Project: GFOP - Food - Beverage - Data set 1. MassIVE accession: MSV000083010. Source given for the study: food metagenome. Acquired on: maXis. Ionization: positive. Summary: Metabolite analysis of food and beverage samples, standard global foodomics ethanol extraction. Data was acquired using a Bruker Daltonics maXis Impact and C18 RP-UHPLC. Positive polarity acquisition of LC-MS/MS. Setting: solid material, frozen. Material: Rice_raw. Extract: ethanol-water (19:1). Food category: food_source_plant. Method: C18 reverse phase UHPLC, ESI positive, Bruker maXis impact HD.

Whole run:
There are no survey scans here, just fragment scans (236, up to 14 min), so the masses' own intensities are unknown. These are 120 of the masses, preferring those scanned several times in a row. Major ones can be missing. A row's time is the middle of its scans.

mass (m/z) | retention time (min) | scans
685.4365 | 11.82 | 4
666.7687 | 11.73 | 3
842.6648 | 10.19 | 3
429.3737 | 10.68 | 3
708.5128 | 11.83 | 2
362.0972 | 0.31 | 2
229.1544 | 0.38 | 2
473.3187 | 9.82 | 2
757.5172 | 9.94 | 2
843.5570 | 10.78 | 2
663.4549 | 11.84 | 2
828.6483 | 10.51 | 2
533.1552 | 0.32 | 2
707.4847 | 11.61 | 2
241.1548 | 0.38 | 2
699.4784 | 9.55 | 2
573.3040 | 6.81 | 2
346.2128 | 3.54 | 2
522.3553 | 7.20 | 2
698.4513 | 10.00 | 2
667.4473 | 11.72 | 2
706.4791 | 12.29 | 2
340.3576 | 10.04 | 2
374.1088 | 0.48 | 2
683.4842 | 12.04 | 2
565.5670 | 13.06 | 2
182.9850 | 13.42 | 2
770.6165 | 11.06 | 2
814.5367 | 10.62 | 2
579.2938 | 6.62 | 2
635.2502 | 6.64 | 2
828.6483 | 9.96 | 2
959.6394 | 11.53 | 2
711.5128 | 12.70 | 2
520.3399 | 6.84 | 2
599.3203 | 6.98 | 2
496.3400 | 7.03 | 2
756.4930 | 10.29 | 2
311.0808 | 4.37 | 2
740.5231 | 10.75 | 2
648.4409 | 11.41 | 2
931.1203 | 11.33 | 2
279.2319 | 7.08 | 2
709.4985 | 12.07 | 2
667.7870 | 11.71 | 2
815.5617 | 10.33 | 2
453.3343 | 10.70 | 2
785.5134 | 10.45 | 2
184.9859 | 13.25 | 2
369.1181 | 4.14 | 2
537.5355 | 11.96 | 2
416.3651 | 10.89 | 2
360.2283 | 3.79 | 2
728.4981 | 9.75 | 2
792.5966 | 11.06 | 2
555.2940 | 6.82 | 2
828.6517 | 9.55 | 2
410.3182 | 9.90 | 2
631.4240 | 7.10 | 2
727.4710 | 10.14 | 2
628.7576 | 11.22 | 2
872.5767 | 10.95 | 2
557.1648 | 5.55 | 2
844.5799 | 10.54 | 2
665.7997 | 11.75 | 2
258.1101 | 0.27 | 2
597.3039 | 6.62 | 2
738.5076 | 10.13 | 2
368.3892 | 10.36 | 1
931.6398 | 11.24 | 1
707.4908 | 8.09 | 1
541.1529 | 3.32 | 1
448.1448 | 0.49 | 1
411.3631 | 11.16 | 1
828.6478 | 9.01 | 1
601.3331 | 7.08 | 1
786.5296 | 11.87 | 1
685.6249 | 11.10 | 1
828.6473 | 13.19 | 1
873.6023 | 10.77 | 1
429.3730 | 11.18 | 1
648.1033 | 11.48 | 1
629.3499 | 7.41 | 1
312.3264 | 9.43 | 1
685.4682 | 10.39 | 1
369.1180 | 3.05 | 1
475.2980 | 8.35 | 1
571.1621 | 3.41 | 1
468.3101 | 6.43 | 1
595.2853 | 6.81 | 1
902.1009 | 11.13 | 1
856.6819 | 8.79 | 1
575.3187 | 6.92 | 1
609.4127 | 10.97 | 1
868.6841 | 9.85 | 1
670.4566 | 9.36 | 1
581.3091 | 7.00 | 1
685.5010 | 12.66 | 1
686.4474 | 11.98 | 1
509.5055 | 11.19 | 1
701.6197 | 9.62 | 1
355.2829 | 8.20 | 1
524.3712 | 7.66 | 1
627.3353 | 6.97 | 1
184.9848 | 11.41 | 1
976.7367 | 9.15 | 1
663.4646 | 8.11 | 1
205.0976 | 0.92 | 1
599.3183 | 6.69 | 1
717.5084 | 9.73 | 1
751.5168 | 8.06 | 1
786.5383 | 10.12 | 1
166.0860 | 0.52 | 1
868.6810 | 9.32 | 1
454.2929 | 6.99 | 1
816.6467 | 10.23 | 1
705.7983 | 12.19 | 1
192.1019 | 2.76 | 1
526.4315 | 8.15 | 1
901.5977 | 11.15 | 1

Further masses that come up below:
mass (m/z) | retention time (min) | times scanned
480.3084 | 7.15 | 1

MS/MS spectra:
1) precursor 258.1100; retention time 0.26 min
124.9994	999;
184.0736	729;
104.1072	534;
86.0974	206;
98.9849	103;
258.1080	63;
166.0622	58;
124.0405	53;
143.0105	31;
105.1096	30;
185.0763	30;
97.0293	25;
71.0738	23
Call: Level 2: Glycero-3-phosphocholine | C8H20NO6P | [M+H]+ | C[N+](C)(C)CCOP(=O)([O-])OCC(O)CO. Compound class: Lipids and lipid-like molecules / Glycerophospholipids.
Annotated peaks:
  86.0974 C5H12N+
  98.9849 H4O4P+
  104.1072 C5H14NO+ choline
  124.9994 C2H6O4P+
  166.0622 C5H13NO3P+ (*P(=O)([O-])OCC[N+](C)(C)C)
  184.0736 C5H15NO4P+ phosphocholine head group
  258.1080 C8H21NO6P+ (precursor)

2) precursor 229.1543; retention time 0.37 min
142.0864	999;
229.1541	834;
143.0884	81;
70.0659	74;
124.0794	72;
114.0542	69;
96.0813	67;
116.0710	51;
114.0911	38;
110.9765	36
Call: [M]+ of C11H21N2O3; best candidate, uncertain: Tmap, CC(C(=O)N1CCCC1C(=O)[O-])[N+](C)(C)C. Confidence 0.69.
Candidates, with the chance of each:
  Tmap, CC(C(=O)N1CCCC1C(=O)[O-])[N+](C)(C)C as [M]+ 0.69
  C[N+](C)(C)CCC(=O)N1CCCC1C(=O)O as [M]+ (in silico) 0.03
  something else 0.28
Annotated peaks:
  70.0659 C4H8N+
  96.0813 C6H10N+
  114.0542 C5H8NO2+
  116.0710 C5H10NO2+
  142.0864 C7H12NO2+ (C4H9NO lost)
  229.1541 C11H21N2O3+ (precursor)

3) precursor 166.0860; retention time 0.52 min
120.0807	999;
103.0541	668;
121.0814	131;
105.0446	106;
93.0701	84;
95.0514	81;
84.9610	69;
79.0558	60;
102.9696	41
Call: [M+H]+, C9H11NO2, NC(Cc1ccccc1)C(=O)O, Phenylalanine [level 2]. Compound class: Carboxylic acids and derivatives.
Annotated peaks:
  93.0701 C7H9+ (*Cc1ccccc1)
  103.0541 C8H7+ (CH5NO2 lost)
  120.0807 C8H10N+ phenylalanine immonium

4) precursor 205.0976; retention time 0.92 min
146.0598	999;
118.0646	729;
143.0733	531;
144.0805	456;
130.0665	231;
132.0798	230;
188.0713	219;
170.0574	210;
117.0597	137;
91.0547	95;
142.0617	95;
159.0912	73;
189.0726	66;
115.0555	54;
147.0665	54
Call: [M+H]+, C11H12N2O2, O=C(O)C(N)Cc1c[nH]c2ccccc12, Tryptophan [level 2]. Compound class: Organoheterocyclic compounds > Indoles and derivatives.
Annotated peaks:
  91.0547 C7H7+
  118.0646 C8H8N+ (*c1c[nH]c2ccccc12)
  132.0798 C9H10N+ (*Cc1c[nH]c2ccccc12)
  143.0733 C10H9N+•
  144.0805 C10H10N+ (CH3NO2 lost)
  146.0598 C9H8NO+ (C2H5NO lost)
  159.0912 C10H11N2+ tryptophan immonium
  188.0713 C11H10NO2+ (NH3 lost)

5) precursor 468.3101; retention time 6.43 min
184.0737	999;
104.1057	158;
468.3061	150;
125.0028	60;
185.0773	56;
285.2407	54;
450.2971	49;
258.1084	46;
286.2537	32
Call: [M+H]+ of LPC 14:0, C22H46NO7P (rule-based lipid annotation).
Annotated peaks:
  184.0737 C5H15NO4P+
  450.2971 C22H45NO6P+ (H2O lost)
  468.3061 C22H47NO7P+ (precursor)

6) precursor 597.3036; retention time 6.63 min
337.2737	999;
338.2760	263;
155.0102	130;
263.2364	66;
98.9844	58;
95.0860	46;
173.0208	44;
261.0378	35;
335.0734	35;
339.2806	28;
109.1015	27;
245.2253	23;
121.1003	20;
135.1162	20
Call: A weak lead: LPI 18:2, C27H49O12P, [M+H]+. Confidence 0.67.
Annotated peaks:
  95.0860 C7H11+
  98.9844 H4O4P+
  155.0102 C3H8O5P+
  173.0208 C3H10O6P+
  263.2364 C18H31O+
  337.2737 C21H37O3+

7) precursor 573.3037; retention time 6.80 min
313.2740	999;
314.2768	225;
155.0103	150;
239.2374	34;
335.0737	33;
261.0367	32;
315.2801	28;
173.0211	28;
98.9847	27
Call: Likely the lipid LPI 16:0 (C25H49O12P, [M+H]+). Confidence 0.90.
Annotated peaks:
  155.0103 C3H8O5P+
  313.2740 C19H37O3+

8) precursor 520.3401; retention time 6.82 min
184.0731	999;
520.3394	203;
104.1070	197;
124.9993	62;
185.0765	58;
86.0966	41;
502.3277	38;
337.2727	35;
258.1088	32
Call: [M+H]+ of LPC 18:2, C26H50NO7P (rule-based lipid annotation).
Annotated peaks:
  86.0966 C5H12N+
  104.1070 C5H14NO+
  124.9993 C2H6O4P+
  184.0731 C5H15NO4P+
  520.3394 C26H51NO7P+ (precursor)

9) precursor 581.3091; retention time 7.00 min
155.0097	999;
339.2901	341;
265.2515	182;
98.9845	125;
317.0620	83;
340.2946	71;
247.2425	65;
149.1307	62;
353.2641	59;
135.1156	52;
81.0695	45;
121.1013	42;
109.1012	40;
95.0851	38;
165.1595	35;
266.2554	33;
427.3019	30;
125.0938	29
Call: A weak lead: LPI 18:1, C27H51O12P, [M+H-H2O]+. Confidence 0.54.
Annotated peaks:
  81.0695 C6H9+
  98.9845 H4O4P+
  121.1013 C9H13+
  155.0097 C3H8O5P+
  247.2425 C18H31+
  339.2901 C21H39O3+

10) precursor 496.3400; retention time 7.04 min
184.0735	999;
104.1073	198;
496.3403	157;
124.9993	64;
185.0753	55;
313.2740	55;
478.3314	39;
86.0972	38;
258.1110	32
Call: Lipid: LPC 16:0 (C24H50NO7P, [M+H]+).
Annotated peaks:
  104.1073 C5H14NO+
  124.9993 C2H6O4P+
  184.0735 C5H15NO4P+
  313.2740 C19H37O3+
  496.3403 C24H51NO7P+ (precursor)

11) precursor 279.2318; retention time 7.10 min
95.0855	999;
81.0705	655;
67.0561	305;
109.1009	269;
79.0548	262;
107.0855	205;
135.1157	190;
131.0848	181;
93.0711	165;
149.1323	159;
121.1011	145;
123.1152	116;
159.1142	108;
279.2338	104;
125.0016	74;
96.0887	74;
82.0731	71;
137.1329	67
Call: Likely the lipid FA 18:3 (C18H30O2, [M+H]+). Confidence 0.81.
Annotated peaks:
  79.0548 C6H7+
  81.0705 C6H9+
  95.0855 C7H11+
  107.0855 C8H11+
  109.1009 C8H13+
  121.1011 C9H13+
  131.0848 C10H11+
  137.1329 C10H17+
  149.1323 C11H17+
  279.2338 C18H31O2+ (precursor)

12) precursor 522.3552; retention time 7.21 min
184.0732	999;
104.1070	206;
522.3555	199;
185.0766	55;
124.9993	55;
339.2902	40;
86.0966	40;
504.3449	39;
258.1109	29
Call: lysophosphatidylcholine; LPC 18:1; C26H52NO7P; [M+H]+.
Annotated peaks:
  104.1070 C5H14NO+
  124.9993 C2H6O4P+
  184.0732 C5H15NO4P+
  522.3555 C26H53NO7P+ (precursor)

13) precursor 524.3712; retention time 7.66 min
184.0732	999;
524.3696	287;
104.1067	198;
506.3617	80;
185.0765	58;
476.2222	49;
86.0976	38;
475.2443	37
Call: Fragments are those of a lysophosphatidylcholine. Mass fits LPC 18:0, C26H54NO7P, as [M+H]+.
Annotated peaks:
  104.1067 C5H14NO+
  184.0732 C5H15NO4P+
  506.3617 C26H53NO6P+ (H2O lost)
  524.3696 C26H55NO7P+ (precursor)

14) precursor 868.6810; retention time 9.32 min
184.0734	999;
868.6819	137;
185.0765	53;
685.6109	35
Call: Lipid: PC 42:3 (C50H94NO8P, [M+H]+).
Annotated peaks:
  184.0734 C5H15NO4P+
  868.6819 C50H95NO8P+ (precursor)

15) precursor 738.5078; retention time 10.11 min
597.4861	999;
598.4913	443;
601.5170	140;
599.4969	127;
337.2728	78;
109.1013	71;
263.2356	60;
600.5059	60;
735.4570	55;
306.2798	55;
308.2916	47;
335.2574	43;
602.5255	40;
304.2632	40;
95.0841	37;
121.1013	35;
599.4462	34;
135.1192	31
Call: Lipid: PE 36:5 (C41H72NO8P, [M+H]+).
Annotated peaks:
  109.1013 C8H13+
  304.2632 C20H34NO+
  306.2798 C20H36NO+
  335.2574 C21H35O3+
  337.2728 C21H37O3+
  601.5170 C39H69O4+

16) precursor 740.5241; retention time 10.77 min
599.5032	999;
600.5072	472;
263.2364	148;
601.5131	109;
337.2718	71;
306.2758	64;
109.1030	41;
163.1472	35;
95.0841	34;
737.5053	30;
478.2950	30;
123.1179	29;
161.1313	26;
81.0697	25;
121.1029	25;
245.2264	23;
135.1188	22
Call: [M+H]+ of PE 36:4, C41H74NO8P (rule-based lipid annotation).
Annotated peaks:
  263.2364 C18H31O+
  599.5032 C39H67O4+

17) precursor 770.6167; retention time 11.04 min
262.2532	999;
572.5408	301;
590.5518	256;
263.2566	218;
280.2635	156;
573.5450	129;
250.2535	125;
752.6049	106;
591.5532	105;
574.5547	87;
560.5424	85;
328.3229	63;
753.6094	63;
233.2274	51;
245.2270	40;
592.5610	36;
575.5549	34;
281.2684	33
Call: Lipid HexCer 38:2;O3 (C44H83NO9, [M+H]+); chains and positions are not fixed. Confidence 0.99.
Annotated peaks:
  245.2270 C18H29+
  250.2535 C17H32N+
  262.2532 C18H32N+
  280.2635 C18H34NO+
  572.5408 C38H70NO2+
  574.5547 C38H72NO2+
  590.5518 C38H72NO3+
  752.6049 C44H82NO8+ (H2O lost)

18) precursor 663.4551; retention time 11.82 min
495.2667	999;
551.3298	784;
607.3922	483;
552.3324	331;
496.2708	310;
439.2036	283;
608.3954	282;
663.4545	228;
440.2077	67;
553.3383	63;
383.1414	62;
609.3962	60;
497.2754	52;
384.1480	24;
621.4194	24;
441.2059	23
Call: [M+H]+, C42H63O4P, CC(C)(C)c1cc(C(C)(C)C)ccc1OP(=O)(Oc1ccc(C(C)(C)C)cc1C(C)(C)C)Oc1ccc(C(C)(C)C)cc1C(C)(C)C, Tris(2,4-di-tert-butylphenyl)phosphate [level 2]. (Organic acids and derivatives > Organic phosphoric acids and derivatives).
Annotated peaks:
  383.1414 C22H24O4P+
  439.2036 C26H32O4P+
  495.2667 C30H40O4P+
  551.3298 C34H48O4P+
  607.3922 C38H56O4P+ (C4H8 lost)
  663.4545 C42H64O4P+ (precursor)

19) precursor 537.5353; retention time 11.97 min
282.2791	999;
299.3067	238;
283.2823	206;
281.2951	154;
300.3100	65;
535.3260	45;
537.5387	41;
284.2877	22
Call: [M+H]+ of C34H68N2O2; a weak lead is N-[2-(hexadecanoylamino)ethyl]hexadecanamide, CCCCCCCCCCCCCCCC(=O)NCCNC(=O)CCCCCCCCCCCCCCC or something close to it. Confidence 0.68. Likely class: Fatty Acyls.
Annotated peaks:
  281.2951 C18H37N2+
  282.2791 C18H36NO+
  299.3067 C18H39N2O+
  537.5387 C34H69N2O2+ (precursor)

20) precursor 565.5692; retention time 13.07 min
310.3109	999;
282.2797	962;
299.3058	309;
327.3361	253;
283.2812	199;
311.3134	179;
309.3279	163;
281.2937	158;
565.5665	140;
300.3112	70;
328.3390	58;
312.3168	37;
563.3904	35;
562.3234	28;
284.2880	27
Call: [M+H]+ of C36H72N2O2; a weak lead is N-[2-(hexadecanoylamino)ethyl]octadecanamide, CCCCCCCCCCCCCCCCCC(=O)NCCNC(=O)CCCCCCCCCCCCCCC or something close to it. Confidence 0.64. Likely class: Fatty Acyls.
Annotated peaks:
  282.2797 C18H36NO+
  299.3058 C18H39N2O+
  310.3109 C20H40NO+
  327.3361 C20H43N2O+
  565.5665 C36H73N2O2+ (precursor)

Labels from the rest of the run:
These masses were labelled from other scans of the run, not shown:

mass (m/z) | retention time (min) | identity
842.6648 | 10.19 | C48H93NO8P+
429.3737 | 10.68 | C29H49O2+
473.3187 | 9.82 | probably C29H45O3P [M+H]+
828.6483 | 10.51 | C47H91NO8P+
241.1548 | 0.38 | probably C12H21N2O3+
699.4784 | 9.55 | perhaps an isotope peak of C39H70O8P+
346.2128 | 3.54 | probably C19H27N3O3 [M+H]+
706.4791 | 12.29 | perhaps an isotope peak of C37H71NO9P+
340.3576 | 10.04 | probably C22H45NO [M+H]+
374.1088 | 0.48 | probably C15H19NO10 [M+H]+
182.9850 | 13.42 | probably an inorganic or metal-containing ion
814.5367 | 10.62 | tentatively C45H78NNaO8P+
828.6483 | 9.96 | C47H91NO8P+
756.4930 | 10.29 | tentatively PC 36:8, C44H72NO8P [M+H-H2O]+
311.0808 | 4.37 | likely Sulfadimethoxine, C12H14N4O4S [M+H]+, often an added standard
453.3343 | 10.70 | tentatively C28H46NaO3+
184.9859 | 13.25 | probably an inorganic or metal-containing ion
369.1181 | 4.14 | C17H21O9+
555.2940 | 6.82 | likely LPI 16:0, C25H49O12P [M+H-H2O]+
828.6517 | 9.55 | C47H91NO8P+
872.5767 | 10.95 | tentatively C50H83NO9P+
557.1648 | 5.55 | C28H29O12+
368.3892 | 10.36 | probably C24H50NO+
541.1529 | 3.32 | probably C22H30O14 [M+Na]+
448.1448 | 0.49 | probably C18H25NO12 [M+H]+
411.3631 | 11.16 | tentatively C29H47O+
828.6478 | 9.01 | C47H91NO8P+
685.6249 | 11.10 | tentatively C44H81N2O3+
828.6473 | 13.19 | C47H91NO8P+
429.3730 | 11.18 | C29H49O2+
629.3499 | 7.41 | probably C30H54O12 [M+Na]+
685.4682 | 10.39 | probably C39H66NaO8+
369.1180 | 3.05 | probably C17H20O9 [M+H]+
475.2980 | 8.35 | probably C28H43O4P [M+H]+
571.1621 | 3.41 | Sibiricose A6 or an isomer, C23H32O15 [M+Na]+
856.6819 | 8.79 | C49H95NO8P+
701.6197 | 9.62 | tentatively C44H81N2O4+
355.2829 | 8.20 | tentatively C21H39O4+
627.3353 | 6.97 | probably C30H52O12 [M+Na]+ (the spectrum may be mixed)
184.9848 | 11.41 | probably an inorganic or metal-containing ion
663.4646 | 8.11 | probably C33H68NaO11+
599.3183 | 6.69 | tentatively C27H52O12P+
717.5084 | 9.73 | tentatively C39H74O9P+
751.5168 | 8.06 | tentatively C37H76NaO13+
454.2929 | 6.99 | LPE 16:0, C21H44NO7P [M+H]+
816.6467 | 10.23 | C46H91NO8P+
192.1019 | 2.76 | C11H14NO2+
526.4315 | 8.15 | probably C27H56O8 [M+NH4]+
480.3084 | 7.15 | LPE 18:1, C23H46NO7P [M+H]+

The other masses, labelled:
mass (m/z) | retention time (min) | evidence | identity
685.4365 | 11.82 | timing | probably [M+Na]+ of the molecule that gives 663.4549 (putatively Tris(2,4-di-tert-butylphenyl)phosphate), usually a lab contaminant
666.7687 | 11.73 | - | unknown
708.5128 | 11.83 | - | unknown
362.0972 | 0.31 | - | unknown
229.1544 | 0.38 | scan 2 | tentatively Tmap, C11H21N2O3 [M]+
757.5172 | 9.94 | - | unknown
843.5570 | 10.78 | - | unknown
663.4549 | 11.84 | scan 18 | putatively Tris(2,4-di-tert-butylphenyl)phosphate, C42H63O4P [M+H]+, usually a lab contaminant
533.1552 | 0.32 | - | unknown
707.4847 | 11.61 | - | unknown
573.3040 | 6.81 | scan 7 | likely LPI 16:0, C25H49O12P [M+H]+
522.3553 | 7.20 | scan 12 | LPC 18:1, C26H52NO7P [M+H]+
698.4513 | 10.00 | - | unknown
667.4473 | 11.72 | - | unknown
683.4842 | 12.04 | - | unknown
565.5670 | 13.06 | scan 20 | tentatively N-[2-(hexadecanoylamino)ethyl]octadecanamide or an isomer, C36H72N2O2 [M+H]+, usually a lab contaminant
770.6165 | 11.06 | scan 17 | HexCer 38:2;O3, C44H83NO9 [M+H]+
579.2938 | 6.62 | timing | probably [M+H-H2O]+ of the molecule that gives 597.3039 (tentatively LPI 18:2)
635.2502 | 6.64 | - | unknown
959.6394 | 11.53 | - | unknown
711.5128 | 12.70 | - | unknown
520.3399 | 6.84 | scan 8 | LPC 18:2, C26H50NO7P [M+H]+
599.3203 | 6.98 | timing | probably [M+H]+ of the molecule that gives 581.3091 (tentatively LPI 18:1)
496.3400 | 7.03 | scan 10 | LPC 16:0, C24H50NO7P [M+H]+
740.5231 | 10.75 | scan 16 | PE 36:4, C41H74NO8P [M+H]+
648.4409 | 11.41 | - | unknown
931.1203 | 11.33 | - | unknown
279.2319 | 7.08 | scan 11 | likely FA 18:3, C18H30O2 [M+H]+
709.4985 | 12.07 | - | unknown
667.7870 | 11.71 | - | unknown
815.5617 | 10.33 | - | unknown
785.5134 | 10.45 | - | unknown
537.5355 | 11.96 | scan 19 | tentatively N-[2-(hexadecanoylamino)ethyl]hexadecanamide or an isomer, C34H68N2O2 [M+H]+, usually a lab contaminant
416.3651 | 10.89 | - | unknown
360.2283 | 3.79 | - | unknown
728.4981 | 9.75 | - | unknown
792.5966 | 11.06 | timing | probably [M+Na]+ of the molecule that gives 770.6165 (HexCer 38:2;O3)
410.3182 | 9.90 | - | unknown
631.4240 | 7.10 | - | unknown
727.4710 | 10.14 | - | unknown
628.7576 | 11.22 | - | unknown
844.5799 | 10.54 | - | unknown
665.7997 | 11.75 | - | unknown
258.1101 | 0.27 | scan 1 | putatively Glycero-3-phosphocholine, C8H20NO6P [M+H]+
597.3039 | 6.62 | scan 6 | tentatively LPI 18:2, C27H49O12P [M+H]+
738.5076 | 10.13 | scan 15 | PE 36:5, C41H72NO8P [M+H]+
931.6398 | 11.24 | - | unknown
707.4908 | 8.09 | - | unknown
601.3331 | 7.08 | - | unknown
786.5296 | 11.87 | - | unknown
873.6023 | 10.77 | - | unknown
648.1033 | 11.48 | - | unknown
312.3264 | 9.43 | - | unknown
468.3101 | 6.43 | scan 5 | LPC 14:0, C22H46NO7P [M+H]+
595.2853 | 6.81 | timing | probably [M+Na]+ of the molecule that gives 573.3040 (likely LPI 16:0)
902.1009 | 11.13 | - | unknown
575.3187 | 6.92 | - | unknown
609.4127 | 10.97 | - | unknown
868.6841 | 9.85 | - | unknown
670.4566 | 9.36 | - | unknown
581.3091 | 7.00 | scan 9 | tentatively LPI 18:1, C27H51O12P [M+H-H2O]+
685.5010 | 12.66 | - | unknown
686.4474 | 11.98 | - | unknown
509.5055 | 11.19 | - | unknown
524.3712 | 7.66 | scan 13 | LPC 18:0, C26H54NO7P [M+H]+
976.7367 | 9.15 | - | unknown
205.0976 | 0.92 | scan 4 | putatively Tryptophan, C11H12N2O2 [M+H]+
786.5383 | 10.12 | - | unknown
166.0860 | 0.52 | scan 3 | putatively Phenylalanine, C9H11NO2 [M+H]+
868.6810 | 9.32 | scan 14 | PC 42:3, C50H94NO8P [M+H]+
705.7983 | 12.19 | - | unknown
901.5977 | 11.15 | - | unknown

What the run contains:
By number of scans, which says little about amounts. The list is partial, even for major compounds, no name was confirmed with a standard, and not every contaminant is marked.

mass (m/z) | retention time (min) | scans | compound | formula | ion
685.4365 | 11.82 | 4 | putatively Tris(2,4-di-tert-butylphenyl)phosphate, usually a lab contaminant | C42H63O4P | probably [M+Na]+
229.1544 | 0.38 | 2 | tentatively Tmap | C11H21N2O3 | [M]+
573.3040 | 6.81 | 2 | likely LPI 16:0 | C25H49O12P | [M+H]+
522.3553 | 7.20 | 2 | LPC 18:1 | C26H52NO7P | [M+H]+
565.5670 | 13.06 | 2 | tentatively N-[2-(hexadecanoylamino)ethyl]octadecanamide or an isomer, usually a lab contaminant | C36H72N2O2 | [M+H]+
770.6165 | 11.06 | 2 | HexCer 38:2;O3 | C44H83NO9 | [M+H]+
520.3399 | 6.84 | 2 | LPC 18:2 | C26H50NO7P | [M+H]+
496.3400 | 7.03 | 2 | LPC 16:0 | C24H50NO7P | [M+H]+
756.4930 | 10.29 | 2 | tentatively PC 36:8 | C44H72NO8P | [M+H-H2O]+
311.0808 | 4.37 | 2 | likely Sulfadimethoxine, often an added standard | C12H14N4O4S | [M+H]+
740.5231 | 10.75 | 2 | PE 36:4 | C41H74NO8P | [M+H]+
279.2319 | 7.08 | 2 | likely FA 18:3 | C18H30O2 | [M+H]+
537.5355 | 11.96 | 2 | tentatively N-[2-(hexadecanoylamino)ethyl]hexadecanamide or an isomer, usually a lab contaminant | C34H68N2O2 | [M+H]+
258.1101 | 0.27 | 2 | putatively Glycero-3-phosphocholine | C8H20NO6P | [M+H]+
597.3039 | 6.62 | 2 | tentatively LPI 18:2 | C27H49O12P | [M+H]+
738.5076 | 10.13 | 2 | PE 36:5 | C41H72NO8P | [M+H]+
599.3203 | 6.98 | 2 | tentatively LPI 18:1 | C27H51O12P | probably [M+H]+
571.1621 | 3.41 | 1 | Sibiricose A6 or an isomer | C23H32O15 | [M+Na]+
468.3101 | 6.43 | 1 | LPC 14:0 | C22H46NO7P | [M+H]+
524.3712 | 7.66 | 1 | LPC 18:0 | C26H54NO7P | [M+H]+
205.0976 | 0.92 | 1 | putatively Tryptophan | C11H12N2O2 | [M+H]+
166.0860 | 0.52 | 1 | putatively Phenylalanine | C9H11NO2 | [M+H]+
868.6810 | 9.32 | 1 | PC 42:3 | C50H94NO8P | [M+H]+
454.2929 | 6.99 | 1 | LPE 16:0 | C21H44NO7P | [M+H]+
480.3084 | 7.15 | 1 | LPE 18:1 | C23H46NO7P | [M+H]+